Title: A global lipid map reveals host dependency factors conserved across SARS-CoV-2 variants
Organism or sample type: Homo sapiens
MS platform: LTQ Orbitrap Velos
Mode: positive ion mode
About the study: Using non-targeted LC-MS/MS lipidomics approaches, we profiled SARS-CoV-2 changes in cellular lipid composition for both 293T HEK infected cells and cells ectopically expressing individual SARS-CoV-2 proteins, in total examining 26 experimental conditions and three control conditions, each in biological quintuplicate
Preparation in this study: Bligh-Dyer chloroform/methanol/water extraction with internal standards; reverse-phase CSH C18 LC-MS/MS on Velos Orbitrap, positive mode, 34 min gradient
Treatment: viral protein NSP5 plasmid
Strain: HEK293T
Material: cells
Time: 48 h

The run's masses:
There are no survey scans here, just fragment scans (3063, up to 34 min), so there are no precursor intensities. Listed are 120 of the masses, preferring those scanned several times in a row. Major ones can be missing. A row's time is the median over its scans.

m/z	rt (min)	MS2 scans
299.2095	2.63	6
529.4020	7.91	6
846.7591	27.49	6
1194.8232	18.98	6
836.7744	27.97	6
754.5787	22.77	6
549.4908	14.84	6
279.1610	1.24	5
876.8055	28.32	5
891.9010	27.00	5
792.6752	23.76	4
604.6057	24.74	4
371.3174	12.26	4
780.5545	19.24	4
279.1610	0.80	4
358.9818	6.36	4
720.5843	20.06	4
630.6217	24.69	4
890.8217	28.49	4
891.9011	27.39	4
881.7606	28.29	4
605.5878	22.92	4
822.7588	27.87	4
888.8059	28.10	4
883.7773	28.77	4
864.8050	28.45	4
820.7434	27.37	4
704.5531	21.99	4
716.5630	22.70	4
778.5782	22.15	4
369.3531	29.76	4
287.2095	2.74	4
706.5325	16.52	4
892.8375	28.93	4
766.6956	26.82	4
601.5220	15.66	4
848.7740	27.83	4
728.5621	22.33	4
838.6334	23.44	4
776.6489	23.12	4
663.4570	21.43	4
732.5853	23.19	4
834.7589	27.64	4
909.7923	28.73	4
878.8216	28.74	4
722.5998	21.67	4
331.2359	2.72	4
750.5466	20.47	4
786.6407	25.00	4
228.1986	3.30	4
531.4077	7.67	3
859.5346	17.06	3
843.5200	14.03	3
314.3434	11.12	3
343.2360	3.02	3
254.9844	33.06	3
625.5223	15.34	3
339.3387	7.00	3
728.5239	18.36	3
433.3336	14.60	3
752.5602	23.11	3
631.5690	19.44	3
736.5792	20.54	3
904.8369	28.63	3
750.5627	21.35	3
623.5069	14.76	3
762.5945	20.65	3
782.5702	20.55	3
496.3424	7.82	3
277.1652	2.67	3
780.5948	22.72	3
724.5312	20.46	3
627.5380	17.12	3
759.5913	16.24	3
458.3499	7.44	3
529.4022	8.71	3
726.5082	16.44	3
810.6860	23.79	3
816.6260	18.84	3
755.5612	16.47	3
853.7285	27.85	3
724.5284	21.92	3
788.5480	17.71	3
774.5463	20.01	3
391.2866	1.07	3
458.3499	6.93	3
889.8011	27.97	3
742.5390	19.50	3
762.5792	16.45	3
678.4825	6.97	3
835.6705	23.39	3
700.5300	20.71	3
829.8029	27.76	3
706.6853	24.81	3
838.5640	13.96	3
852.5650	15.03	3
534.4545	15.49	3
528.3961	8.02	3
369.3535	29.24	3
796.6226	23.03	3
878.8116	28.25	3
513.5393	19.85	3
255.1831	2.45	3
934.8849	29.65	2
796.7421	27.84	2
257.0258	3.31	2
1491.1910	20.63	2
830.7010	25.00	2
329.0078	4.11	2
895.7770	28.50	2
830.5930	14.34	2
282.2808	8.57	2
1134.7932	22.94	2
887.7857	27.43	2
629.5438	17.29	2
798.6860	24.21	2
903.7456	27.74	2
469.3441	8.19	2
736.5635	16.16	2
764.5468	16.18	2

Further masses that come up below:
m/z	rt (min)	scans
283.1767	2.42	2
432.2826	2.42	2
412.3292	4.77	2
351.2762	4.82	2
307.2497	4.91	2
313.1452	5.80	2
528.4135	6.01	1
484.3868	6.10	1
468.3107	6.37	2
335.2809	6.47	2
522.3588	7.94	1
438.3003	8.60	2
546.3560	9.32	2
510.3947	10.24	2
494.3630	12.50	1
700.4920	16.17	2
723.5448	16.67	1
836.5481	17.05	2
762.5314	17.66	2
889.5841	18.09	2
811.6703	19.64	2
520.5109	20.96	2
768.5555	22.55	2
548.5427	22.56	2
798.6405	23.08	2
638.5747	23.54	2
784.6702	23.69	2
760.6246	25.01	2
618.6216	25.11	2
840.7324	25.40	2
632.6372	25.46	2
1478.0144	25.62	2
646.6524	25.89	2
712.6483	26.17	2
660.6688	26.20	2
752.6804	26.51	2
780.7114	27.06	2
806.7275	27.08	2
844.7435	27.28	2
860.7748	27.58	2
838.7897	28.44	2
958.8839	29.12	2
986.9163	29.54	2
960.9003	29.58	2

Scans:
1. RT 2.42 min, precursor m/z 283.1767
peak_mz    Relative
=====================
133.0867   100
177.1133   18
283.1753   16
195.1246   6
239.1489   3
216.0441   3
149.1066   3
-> C12H26O7, seen as [M+H]+; assigned to Hexaethylene glycol, OCCOCCOCCOCCOCCOCCO.
Assigned peaks: 133.0867 C6H13O3+ (piece *CCOCCOCCO); 177.1133 C8H17O4+ (piece *CCOCCOCCOCCO); 195.1246 C8H19O5+ (piece *OCCOCCOCCOCCO); 283.1753 precursor
Ranked candidates for C12H26O7 [M+H]+: Hexaethylene glycol, OCCOCCOCCOCCOCCOCCO: 96%; other: 4%

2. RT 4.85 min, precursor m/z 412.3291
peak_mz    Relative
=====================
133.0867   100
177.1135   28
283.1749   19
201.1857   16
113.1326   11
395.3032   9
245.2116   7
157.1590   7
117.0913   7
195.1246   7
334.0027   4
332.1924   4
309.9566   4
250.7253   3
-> [M+NH4]+ of C20H42O7; best candidate, uncertain: CCCCCCCCOCCOCCOCCOCCOCCOCCO.
Assigned peaks: 113.1326 C8H17+; 117.0913 C6H13O2+; 133.0867 C6H13O3+; 157.1590 C10H21O+; 177.1135 C8H17O4+; 195.1246 C8H19O5+; 201.1857 C12H25O2+; 395.3032 C20H43O7+ (loss of NH3)
Ranked candidates for C20H42O7 [M+NH4]+: CCCCCCCCOCCOCCOCCOCCOCCOCCO: 54%; other: 46%

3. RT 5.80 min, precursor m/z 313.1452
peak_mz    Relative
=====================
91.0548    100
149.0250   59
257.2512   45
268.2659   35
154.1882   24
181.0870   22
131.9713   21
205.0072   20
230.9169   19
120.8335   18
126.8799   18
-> Tentatively Benzyl butyl phthalate, CCCCOC(=O)c1ccccc1C(=O)OCc1ccccc1 or a related isomer (C19H20O4, [M+H]+).

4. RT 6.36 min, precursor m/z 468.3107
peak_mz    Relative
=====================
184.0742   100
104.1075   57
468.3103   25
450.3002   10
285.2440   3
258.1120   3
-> [M+H]+ of LPC 14:0, C22H46NO7P (rule-based lipid annotation). Branching and the place of the chain on the backbone are not determined.
Assigned peaks: 104.1075 C5H14NO+; 184.0742 C5H15NO4P+; 450.3002 C22H45NO6P+ (loss of H2O); 468.3103 precursor

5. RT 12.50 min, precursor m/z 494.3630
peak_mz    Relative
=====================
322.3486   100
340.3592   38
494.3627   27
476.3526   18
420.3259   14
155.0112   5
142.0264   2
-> Lipid LPE O-20:1 (C25H52NO6P, [M+H]+); chains and positions are not fixed.
Assigned peaks: 155.0112 C3H8O5P+; 322.3486 C22H44N+ (loss of C3H9O6P); 340.3592 C22H46NO+ (loss of C3H7O5P); 420.3259 C22H47NO4P+ (loss of C3H6O2); 476.3526 C25H51NO5P+ (loss of H2O); 494.3627 precursor

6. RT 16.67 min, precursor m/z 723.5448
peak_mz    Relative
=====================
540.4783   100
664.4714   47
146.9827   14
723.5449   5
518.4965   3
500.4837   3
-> Tentatively the lipid SM 34:2;O2 (C39H77N2O6P, [M+Na]+).
Assigned peaks: 146.9827 C2H5NaO4P+; 540.4783 C34H63NNaO2+ (loss of C5H14NO4P); 664.4714 C36H68NNaO6P+ (loss of C3H9N); 723.5449 precursor

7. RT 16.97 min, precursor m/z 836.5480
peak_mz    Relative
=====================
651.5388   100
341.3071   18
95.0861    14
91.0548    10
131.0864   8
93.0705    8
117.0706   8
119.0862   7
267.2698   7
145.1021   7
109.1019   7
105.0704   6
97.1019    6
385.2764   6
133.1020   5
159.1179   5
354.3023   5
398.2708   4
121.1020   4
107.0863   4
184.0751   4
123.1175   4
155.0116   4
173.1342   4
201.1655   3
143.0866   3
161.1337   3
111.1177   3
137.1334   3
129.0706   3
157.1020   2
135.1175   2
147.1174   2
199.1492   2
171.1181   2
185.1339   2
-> [M+H]+ of PS 40:6, C46H78NO10P (rule-based lipid annotation).
Assigned peaks: 91.0548 C7H7+; 93.0705 C7H9+; 95.0861 C7H11+; 97.1019 C7H13+; 105.0704 C8H9+; 109.1019 C8H13+; 117.0706 C9H9+; 119.0862 C9H11+; 121.1020 C9H13+; 131.0864 C10H11+; 133.1020 C10H13+; 145.1021 C11H13+; 159.1179 C12H15+; 267.2698 C18H35O+; 341.3071 C21H41O3+; 354.3023 C21H40NO3+; 385.2764 C25H37O3+; 398.2708 C25H36NO3+; 651.5388 C43H71O4+ (loss of C3H8NO6P)

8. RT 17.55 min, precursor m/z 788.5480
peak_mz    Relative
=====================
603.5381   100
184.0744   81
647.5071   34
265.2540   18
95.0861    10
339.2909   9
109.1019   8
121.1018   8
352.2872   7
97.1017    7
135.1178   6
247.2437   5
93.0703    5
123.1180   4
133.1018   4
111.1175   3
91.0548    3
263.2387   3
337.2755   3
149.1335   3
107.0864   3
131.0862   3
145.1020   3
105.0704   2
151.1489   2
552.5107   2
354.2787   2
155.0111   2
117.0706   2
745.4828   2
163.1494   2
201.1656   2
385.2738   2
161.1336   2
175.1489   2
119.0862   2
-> PS 36:2, C42H78NO10P, [M+H]+; phosphatidylserine by its class-specific fragments.
Assigned peaks: 93.0703 C7H9+; 95.0861 C7H11+; 97.1017 C7H13+; 109.1019 C8H13+; 121.1018 C9H13+; 123.1180 C9H15+; 135.1178 C10H15+; 247.2437 C18H31+; 265.2540 C18H33O+; 339.2909 C21H39O3+; 352.2872 C21H38NO3+; 603.5381 C39H71O4+ (loss of C3H8NO6P)

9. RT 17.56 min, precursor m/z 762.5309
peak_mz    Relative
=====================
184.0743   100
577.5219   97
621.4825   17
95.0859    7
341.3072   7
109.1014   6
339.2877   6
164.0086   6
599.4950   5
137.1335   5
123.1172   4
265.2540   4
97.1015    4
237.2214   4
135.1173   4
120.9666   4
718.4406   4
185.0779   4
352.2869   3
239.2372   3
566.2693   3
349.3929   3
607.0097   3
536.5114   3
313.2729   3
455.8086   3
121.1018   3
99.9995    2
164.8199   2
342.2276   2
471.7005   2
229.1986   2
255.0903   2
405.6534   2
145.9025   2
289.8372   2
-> Fragments are those of a phosphatidylserine. Mass fits PS 34:1, C40H76NO10P, as [M+H]+.
Assigned peaks: 95.0859 C7H11+; 97.1015 C7H13+; 109.1014 C8H13+; 123.1172 C9H15+; 137.1335 C10H17+; 265.2540 C18H33O+; 341.3072 C21H41O3+; 577.5219 C37H69O4+ (loss of C3H8NO6P)

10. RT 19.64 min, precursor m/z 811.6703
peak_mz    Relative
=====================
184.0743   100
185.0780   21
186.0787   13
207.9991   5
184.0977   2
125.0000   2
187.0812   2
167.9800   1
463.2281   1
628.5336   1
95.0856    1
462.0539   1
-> Lipid: SM 42:3;O2 (C47H91N2O6P, [M+H]+). Sum composition; the individual chains are not resolved.
Assigned peaks: 184.0743 C5H15NO4P+

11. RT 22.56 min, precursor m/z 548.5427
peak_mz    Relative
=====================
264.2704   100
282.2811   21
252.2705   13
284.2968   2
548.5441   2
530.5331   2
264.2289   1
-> Cer 18:1;O2/18:0, C36H71NO3, [M+H-H2O]+; ceramide by its class-specific fragments.
Assigned peaks: 252.2705 C17H34N+; 264.2704 C18H34N+; 282.2811 C18H36NO+; 548.5441 precursor

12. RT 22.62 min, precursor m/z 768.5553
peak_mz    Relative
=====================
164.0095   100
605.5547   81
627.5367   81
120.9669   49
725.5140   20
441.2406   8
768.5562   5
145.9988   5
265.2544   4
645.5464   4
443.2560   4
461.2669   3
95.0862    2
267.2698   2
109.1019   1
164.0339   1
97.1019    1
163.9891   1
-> Lipid PE 36:1 (C41H80NO8P, [M+Na]+); chains and positions are not fixed.
Assigned peaks: 145.9988 C2H6NNaO3P+; 164.0095 C2H8NNaO4P+; 441.2406 C21H39NaO6P+; 605.5547 C39H73O4+ (loss of C2H7NNaO4P); 627.5367 C39H72NaO4+ (loss of C2H8NO4P); 725.5140 C39H75NaO8P+ (loss of C2H5N); 768.5562 precursor

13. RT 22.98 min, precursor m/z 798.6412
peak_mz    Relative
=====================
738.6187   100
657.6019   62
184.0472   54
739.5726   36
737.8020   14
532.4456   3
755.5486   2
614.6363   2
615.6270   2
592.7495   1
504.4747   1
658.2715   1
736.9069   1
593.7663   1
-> Likely the lipid PC O-38:3 (C46H88NO7P, [M+H]+). This scan alone may not settle the call.
Assigned peaks: 738.6187 C44H85NO5P+ (loss of C2H4O2)

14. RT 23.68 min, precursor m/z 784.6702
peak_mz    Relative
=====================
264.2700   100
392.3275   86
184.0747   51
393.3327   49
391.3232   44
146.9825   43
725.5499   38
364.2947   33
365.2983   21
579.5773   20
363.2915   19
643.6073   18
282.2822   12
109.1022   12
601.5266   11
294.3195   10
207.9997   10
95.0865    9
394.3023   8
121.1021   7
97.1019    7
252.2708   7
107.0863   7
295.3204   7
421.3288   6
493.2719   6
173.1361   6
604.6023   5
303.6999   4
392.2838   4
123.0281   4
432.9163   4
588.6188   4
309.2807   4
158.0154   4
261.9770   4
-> [M+H]+ of HexCer 18:1;O2/22:0, C46H89NO8 (rule-based lipid annotation).
Assigned peaks: 95.0865 C7H11+; 97.1019 C7H13+; 107.0863 C8H11+; 109.1022 C8H13+; 121.1021 C9H13+; 252.2708 C17H34N+; 264.2700 C18H34N+; 363.2915 C23H39O3+; 391.3232 C25H43O3+; 643.6073 C43H79O3+

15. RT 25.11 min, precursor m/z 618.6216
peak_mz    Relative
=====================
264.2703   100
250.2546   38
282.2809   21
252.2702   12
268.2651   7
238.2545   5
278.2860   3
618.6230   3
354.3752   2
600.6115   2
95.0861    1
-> Lipid: Cer 41:1;O2 (C41H81NO3, [M+H-H2O]+). Only the total of carbons and double bonds is known.
Assigned peaks: 238.2545 C16H32N+; 250.2546 C17H32N+; 252.2702 C17H34N+; 264.2703 C18H34N+; 268.2651 C17H34NO+; 282.2809 C18H36NO+; 618.6230 precursor

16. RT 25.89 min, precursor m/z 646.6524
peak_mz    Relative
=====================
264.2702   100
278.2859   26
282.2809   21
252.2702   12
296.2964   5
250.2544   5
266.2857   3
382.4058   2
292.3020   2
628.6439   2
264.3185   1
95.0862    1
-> Fragments are those of a ceramide. Mass fits Cer 18:1;O2/25:0, C43H85NO3, as [M+H-H2O]+. Double-bond positions are not determined.
Assigned peaks: 250.2544 C17H32N+; 252.2702 C17H34N+; 264.2702 C18H34N+; 278.2859 C19H36N+; 282.2809 C18H36NO+; 296.2964 C19H38NO+

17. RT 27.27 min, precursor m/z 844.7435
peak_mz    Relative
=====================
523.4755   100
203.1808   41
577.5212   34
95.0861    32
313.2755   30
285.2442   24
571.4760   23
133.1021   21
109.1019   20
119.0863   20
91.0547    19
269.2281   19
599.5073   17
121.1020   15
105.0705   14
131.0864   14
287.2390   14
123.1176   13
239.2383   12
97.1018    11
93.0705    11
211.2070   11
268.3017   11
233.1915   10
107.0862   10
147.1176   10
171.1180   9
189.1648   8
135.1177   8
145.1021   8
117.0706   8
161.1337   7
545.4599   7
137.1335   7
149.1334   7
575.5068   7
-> Lipid: TG 50:4 (C53H94O6, [M+NH4]+).
Assigned peaks: 91.0547 C7H7+; 93.0705 C7H9+; 95.0861 C7H11+; 97.1018 C7H13+; 105.0705 C8H9+; 107.0862 C8H11+; 109.1019 C8H13+; 117.0706 C9H9+; 119.0863 C9H11+; 121.1020 C9H13+; 123.1176 C9H15+; 131.0864 C10H11+; 133.1021 C10H13+; 135.1177 C10H15+; 137.1335 C10H17+; 145.1021 C11H13+; 147.1176 C11H15+; 149.1334 C11H17+; 161.1337 C12H17+; 171.1180 C13H15+; 189.1648 C14H21+; 203.1808 C15H23+; 211.2070 C14H27O+; 233.1915 C16H25O+; 239.2383 C16H31O+; 268.3017 C18H38N+; 269.2281 C20H29+; 285.2442 C17H33O3+; 287.2390 C20H31O+; 313.2755 C19H37O3+; 523.4755 C33H63O4+; 545.4599 C35H61O4+; 571.4760 C37H63O4+; 575.5068 C37H67O4+; 577.5212 C37H69O4+; 599.5073 C39H67O4+

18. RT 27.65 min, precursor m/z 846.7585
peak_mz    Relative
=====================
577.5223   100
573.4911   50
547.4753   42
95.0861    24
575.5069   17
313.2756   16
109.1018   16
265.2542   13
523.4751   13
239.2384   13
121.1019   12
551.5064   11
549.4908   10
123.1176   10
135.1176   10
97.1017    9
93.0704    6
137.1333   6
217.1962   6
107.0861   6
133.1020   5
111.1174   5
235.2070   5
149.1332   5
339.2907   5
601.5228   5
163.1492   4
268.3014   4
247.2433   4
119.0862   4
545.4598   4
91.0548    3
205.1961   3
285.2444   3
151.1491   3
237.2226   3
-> Lipid: TG 50:3 (C53H96O6, [M+NH4]+). Sum composition; the individual chains are not resolved.
Assigned peaks: 93.0704 C7H9+; 95.0861 C7H11+; 97.1017 C7H13+; 107.0861 C8H11+; 109.1018 C8H13+; 111.1174 C8H15+; 121.1019 C9H13+; 123.1176 C9H15+; 133.1020 C10H13+; 135.1176 C10H15+; 137.1333 C10H17+; 149.1332 C11H17+; 163.1492 C12H19+; 217.1962 C16H25+; 235.2070 C16H27O+; 239.2384 C16H31O+; 247.2433 C18H31+; 265.2542 C18H33O+; 268.3014 C18H38N+; 313.2756 C19H37O3+; 339.2907 C21H39O3+; 523.4751 C33H63O4+; 547.4753 C35H63O4+; 549.4908 C35H65O4+; 551.5064 C35H67O4+; 573.4911 C37H65O4+; 575.5069 C37H67O4+; 577.5223 C37H69O4+; 601.5228 C39H69O4+

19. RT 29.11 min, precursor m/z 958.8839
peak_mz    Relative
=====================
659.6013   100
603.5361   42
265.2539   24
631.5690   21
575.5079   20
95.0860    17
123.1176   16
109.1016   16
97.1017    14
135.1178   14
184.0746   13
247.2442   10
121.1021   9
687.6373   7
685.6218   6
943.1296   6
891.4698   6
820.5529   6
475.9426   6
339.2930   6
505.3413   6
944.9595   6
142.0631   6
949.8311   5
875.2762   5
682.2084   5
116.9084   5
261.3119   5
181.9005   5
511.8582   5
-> Lipid: TG 58:3 (C61H112O6, [M+NH4]+).
Assigned peaks: 95.0860 C7H11+; 97.1017 C7H13+; 109.1016 C8H13+; 121.1021 C9H13+; 123.1176 C9H15+; 135.1178 C10H15+; 247.2442 C18H31+; 265.2539 C18H33O+; 575.5079 C37H67O4+; 603.5361 C39H71O4+; 631.5690 C41H75O4+; 659.6013 C43H79O4+

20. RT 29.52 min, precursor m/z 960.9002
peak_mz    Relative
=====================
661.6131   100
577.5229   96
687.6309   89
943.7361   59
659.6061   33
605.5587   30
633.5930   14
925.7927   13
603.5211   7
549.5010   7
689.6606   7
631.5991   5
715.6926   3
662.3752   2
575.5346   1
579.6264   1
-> Level 3: TG 58:2 | C61H114O6 | [M+NH4]+.
Assigned peaks: 577.5229 C37H69O4+; 687.6309 C45H83O4+

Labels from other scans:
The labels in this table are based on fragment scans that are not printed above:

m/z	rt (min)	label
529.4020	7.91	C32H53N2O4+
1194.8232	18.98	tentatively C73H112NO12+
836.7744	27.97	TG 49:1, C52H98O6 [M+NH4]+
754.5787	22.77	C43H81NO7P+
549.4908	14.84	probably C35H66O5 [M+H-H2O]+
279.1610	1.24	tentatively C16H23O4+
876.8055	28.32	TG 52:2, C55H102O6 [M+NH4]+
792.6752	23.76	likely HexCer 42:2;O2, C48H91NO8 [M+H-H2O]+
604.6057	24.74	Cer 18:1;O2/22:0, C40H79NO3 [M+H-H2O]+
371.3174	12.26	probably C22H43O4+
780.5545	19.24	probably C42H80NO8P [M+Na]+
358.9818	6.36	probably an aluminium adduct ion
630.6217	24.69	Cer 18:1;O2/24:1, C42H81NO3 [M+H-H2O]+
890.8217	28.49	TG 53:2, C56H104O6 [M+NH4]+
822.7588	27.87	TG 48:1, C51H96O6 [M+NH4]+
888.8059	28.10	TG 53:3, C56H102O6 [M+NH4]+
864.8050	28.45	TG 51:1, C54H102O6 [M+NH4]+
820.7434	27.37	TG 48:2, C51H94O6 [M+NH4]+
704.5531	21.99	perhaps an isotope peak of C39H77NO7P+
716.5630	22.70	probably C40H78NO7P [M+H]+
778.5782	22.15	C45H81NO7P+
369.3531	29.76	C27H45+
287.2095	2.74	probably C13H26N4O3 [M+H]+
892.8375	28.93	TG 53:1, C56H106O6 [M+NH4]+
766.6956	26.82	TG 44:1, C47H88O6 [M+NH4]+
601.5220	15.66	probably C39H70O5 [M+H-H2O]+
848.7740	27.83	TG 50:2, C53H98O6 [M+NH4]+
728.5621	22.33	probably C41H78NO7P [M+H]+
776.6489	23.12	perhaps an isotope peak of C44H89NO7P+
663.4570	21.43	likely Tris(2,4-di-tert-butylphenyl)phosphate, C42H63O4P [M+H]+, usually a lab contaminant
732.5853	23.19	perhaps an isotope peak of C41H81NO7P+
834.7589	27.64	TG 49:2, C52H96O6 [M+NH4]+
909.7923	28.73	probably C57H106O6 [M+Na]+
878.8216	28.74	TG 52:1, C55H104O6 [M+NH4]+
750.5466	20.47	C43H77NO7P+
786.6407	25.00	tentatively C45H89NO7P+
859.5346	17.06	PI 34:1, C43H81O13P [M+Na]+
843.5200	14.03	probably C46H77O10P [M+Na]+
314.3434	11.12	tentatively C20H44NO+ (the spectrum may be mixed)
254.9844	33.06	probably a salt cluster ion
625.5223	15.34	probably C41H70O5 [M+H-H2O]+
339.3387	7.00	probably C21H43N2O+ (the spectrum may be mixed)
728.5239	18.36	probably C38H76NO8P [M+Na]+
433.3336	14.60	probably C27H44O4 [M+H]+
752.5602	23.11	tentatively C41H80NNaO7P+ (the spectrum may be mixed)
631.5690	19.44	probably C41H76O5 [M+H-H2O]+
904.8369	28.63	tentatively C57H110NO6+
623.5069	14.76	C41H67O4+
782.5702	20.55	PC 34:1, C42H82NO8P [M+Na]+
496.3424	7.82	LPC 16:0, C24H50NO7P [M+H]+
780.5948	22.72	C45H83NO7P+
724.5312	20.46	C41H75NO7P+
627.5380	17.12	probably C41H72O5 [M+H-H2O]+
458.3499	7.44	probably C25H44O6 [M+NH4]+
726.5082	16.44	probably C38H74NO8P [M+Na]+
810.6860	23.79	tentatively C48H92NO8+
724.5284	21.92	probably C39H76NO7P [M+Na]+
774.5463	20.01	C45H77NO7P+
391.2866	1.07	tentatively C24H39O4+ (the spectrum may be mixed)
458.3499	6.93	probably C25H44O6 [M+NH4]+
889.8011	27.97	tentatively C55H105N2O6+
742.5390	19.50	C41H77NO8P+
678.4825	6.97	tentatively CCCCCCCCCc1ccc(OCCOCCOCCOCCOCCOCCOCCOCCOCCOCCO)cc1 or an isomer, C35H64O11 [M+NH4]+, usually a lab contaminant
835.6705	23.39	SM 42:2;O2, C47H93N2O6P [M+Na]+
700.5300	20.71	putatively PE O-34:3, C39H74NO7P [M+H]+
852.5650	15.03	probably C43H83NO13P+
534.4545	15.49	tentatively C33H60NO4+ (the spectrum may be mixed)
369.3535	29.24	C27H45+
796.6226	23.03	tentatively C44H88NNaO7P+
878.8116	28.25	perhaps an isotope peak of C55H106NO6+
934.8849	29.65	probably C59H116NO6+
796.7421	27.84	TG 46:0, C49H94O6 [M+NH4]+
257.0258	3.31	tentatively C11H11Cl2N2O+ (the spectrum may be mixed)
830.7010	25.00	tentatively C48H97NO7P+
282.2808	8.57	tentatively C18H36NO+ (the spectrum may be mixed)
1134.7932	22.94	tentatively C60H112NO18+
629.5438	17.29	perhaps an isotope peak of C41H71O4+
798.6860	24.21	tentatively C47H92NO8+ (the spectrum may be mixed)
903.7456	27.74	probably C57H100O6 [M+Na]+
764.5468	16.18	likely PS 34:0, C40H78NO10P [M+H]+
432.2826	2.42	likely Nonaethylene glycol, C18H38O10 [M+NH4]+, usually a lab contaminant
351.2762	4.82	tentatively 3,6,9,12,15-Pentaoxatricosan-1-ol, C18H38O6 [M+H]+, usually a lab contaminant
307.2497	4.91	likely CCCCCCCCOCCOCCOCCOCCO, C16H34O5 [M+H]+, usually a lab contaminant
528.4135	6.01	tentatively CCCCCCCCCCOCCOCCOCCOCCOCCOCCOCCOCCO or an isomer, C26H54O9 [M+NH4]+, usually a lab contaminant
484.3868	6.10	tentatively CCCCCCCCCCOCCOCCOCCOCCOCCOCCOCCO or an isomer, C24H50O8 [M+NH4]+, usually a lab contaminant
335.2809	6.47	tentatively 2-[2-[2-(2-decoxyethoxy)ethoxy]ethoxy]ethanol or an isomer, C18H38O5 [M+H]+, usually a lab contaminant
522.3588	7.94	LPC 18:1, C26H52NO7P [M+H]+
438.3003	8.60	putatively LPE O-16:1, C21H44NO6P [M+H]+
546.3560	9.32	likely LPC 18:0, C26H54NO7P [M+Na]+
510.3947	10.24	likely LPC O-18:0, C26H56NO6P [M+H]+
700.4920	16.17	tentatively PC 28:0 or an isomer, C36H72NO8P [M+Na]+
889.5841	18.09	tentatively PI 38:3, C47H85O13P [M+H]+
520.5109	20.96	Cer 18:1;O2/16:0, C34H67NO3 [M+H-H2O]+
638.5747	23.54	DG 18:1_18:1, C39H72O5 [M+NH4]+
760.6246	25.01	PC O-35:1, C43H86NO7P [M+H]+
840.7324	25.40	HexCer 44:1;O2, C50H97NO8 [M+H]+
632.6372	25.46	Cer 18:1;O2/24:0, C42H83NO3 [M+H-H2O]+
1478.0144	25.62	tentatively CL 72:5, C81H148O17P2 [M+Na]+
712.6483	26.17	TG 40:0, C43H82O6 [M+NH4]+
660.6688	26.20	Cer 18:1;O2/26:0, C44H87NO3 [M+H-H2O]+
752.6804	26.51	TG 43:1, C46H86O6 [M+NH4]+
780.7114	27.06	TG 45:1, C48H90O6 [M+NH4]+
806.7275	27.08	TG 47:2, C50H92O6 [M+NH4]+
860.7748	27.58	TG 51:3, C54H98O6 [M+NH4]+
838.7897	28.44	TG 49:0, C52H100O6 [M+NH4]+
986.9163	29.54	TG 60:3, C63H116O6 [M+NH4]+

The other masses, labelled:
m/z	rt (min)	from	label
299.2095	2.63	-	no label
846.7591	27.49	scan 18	TG 50:3, C53H96O6 [M+NH4]+
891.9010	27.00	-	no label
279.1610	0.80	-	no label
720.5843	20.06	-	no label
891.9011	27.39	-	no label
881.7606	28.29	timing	probably [M+Na]+ of the molecule that gives 876.8055 (TG 52:2)
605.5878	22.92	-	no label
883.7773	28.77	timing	probably [M+Na]+ of the molecule that gives 878.8216 (TG 52:1)
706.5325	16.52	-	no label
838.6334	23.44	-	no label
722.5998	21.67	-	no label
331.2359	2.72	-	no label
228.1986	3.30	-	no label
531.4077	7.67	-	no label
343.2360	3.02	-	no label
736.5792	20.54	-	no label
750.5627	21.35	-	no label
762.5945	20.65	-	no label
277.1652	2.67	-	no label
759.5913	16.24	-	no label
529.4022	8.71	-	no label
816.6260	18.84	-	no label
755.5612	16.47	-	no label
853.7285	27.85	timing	probably [M+Na]+ of the molecule that gives 848.7740 (TG 50:2)
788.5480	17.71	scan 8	PS 36:2, C42H78NO10P [M+H]+
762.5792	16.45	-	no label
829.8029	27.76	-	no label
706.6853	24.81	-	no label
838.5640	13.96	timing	probably [M+NH4]+ of the molecule that gives 843.5200 (C46H77O10P)
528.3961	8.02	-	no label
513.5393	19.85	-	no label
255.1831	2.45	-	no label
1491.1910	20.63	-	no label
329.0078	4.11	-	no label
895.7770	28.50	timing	probably [M+Na]+ of the molecule that gives 890.8217 (TG 53:2)
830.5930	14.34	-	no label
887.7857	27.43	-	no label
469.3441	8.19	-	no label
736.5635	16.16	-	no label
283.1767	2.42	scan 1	Hexaethylene glycol, C12H26O7 [M+H]+, usually a lab contaminant
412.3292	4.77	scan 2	tentatively CCCCCCCCOCCOCCOCCOCCOCCOCCO, C20H42O7 [M+NH4]+, usually a lab contaminant
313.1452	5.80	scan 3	tentatively Benzyl butyl phthalate or an isomer, C19H20O4 [M+H]+, usually a lab contaminant
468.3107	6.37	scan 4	LPC 14:0, C22H46NO7P [M+H]+
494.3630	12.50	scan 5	LPE O-20:1, C25H52NO6P [M+H]+
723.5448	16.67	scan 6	tentatively SM 34:2;O2, C39H77N2O6P [M+Na]+
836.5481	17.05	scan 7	PS 40:6, C46H78NO10P [M+H]+
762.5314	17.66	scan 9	PS 34:1, C40H76NO10P [M+H]+
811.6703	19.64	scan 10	SM 42:3;O2, C47H91N2O6P [M+H]+
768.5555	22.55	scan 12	PE 36:1, C41H80NO8P [M+Na]+
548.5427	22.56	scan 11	Cer 18:1;O2/18:0, C36H71NO3 [M+H-H2O]+
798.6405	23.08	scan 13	likely PC O-38:3, C46H88NO7P [M+H]+
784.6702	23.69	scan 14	HexCer 18:1;O2/22:0, C46H89NO8 [M+H]+
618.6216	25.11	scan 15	Cer 41:1;O2, C41H81NO3 [M+H-H2O]+
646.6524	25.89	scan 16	Cer 18:1;O2/25:0, C43H85NO3 [M+H-H2O]+
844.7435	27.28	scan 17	TG 50:4, C53H94O6 [M+NH4]+
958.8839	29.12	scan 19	TG 58:3, C61H112O6 [M+NH4]+
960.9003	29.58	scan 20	TG 58:2, C61H114O6 [M+NH4]+

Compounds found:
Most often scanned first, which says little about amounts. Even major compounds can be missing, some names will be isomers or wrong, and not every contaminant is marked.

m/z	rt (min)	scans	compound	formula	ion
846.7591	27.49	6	TG 50:3	C53H96O6	[M+NH4]+
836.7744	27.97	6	TG 49:1	C52H98O6	[M+NH4]+
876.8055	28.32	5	TG 52:2	C55H102O6	[M+NH4]+
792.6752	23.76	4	likely HexCer 42:2;O2	C48H91NO8	[M+H-H2O]+
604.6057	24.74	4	Cer 18:1;O2/22:0	C40H79NO3	[M+H-H2O]+
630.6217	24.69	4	Cer 18:1;O2/24:1	C42H81NO3	[M+H-H2O]+
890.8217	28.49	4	TG 53:2	C56H104O6	[M+NH4]+
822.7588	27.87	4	TG 48:1	C51H96O6	[M+NH4]+
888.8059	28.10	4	TG 53:3	C56H102O6	[M+NH4]+
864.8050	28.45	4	TG 51:1	C54H102O6	[M+NH4]+
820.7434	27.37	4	TG 48:2	C51H94O6	[M+NH4]+
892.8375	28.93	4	TG 53:1	C56H106O6	[M+NH4]+
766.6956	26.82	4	TG 44:1	C47H88O6	[M+NH4]+
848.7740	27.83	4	TG 50:2	C53H98O6	[M+NH4]+
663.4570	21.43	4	likely Tris(2,4-di-tert-butylphenyl)phosphate, usually a lab contaminant	C42H63O4P	[M+H]+
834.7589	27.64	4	TG 49:2	C52H96O6	[M+NH4]+
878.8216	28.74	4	TG 52:1	C55H104O6	[M+NH4]+
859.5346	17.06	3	PI 34:1	C43H81O13P	[M+Na]+
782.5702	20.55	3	PC 34:1	C42H82NO8P	[M+Na]+
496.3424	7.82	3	LPC 16:0	C24H50NO7P	[M+H]+
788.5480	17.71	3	PS 36:2	C42H78NO10P	[M+H]+
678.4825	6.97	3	tentatively CCCCCCCCCc1ccc(OCCOCCOCCOCCOCCOCCOCCOCCOCCOCCO)cc1 or an isomer, usually a lab contaminant	C35H64O11	[M+NH4]+
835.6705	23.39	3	SM 42:2;O2	C47H93N2O6P	[M+Na]+
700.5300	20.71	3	putatively PE O-34:3	C39H74NO7P	[M+H]+
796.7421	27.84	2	TG 46:0	C49H94O6	[M+NH4]+
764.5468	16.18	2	likely PS 34:0	C40H78NO10P	[M+H]+
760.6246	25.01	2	PC O-35:1	C43H86NO7P	[M+H]+
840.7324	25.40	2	HexCer 44:1;O2	C50H97NO8	[M+H]+
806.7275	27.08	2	TG 47:2	C50H92O6	[M+NH4]+
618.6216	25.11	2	Cer 41:1;O2	C41H81NO3	[M+H-H2O]+
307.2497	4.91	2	likely CCCCCCCCOCCOCCOCCOCCO, usually a lab contaminant	C16H34O5	[M+H]+
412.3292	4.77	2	tentatively CCCCCCCCOCCOCCOCCOCCOCCOCCO, usually a lab contaminant	C20H42O7	[M+NH4]+
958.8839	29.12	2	TG 58:3	C61H112O6	[M+NH4]+
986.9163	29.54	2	TG 60:3	C63H116O6	[M+NH4]+
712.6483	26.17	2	TG 40:0	C43H82O6	[M+NH4]+
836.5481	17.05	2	PS 40:6	C46H78NO10P	[M+H]+
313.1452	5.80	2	tentatively Benzyl butyl phthalate or an isomer, usually a lab contaminant	C19H20O4	[M+H]+
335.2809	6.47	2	tentatively 2-[2-[2-(2-decoxyethoxy)ethoxy]ethoxy]ethanol or an isomer, usually a lab contaminant	C18H38O5	[M+H]+
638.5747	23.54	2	DG 18:1_18:1	C39H72O5	[M+NH4]+
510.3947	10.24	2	likely LPC O-18:0	C26H56NO6P	[M+H]+
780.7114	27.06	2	TG 45:1	C48H90O6	[M+NH4]+
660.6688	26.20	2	Cer 18:1;O2/26:0	C44H87NO3	[M+H-H2O]+
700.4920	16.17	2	tentatively PC 28:0 or an isomer	C36H72NO8P	[M+Na]+
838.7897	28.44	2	TG 49:0	C52H100O6	[M+NH4]+
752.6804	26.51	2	TG 43:1	C46H86O6	[M+NH4]+
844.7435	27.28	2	TG 50:4	C53H94O6	[M+NH4]+
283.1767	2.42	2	Hexaethylene glycol, usually a lab contaminant	C12H26O7	[M+H]+
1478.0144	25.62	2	tentatively CL 72:5	C81H148O17P2	[M+Na]+
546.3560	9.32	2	likely LPC 18:0	C26H54NO7P	[M+Na]+
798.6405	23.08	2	likely PC O-38:3	C46H88NO7P	[M+H]+
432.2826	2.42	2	likely Nonaethylene glycol, usually a lab contaminant	C18H38O10	[M+NH4]+
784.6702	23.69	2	HexCer 18:1;O2/22:0	C46H89NO8	[M+H]+
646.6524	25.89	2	Cer 18:1;O2/25:0	C43H85NO3	[M+H-H2O]+
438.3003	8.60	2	putatively LPE O-16:1	C21H44NO6P	[M+H]+
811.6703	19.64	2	SM 42:3;O2	C47H91N2O6P	[M+H]+
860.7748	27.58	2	TG 51:3	C54H98O6	[M+NH4]+
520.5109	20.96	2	Cer 18:1;O2/16:0	C34H67NO3	[M+H-H2O]+
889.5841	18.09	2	tentatively PI 38:3	C47H85O13P	[M+H]+
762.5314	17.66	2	PS 34:1	C40H76NO10P	[M+H]+
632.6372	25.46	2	Cer 18:1;O2/24:0	C42H83NO3	[M+H-H2O]+
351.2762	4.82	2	tentatively 3,6,9,12,15-Pentaoxatricosan-1-ol, usually a lab contaminant	C18H38O6	[M+H]+
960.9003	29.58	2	TG 58:2	C61H114O6	[M+NH4]+
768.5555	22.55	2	PE 36:1	C41H80NO8P	[M+Na]+
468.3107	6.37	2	LPC 14:0	C22H46NO7P	[M+H]+
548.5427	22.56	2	Cer 18:1;O2/18:0	C36H71NO3	[M+H-H2O]+
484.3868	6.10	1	tentatively CCCCCCCCCCOCCOCCOCCOCCOCCOCCOCCO or an isomer, usually a lab contaminant	C24H50O8	[M+NH4]+
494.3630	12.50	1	LPE O-20:1	C25H52NO6P	[M+H]+
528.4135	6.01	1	tentatively CCCCCCCCCCOCCOCCOCCOCCOCCOCCOCCOCCO or an isomer, usually a lab contaminant	C26H54O9	[M+NH4]+
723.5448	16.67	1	tentatively SM 34:2;O2	C39H77N2O6P	[M+Na]+
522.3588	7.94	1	LPC 18:1	C26H52NO7P	[M+H]+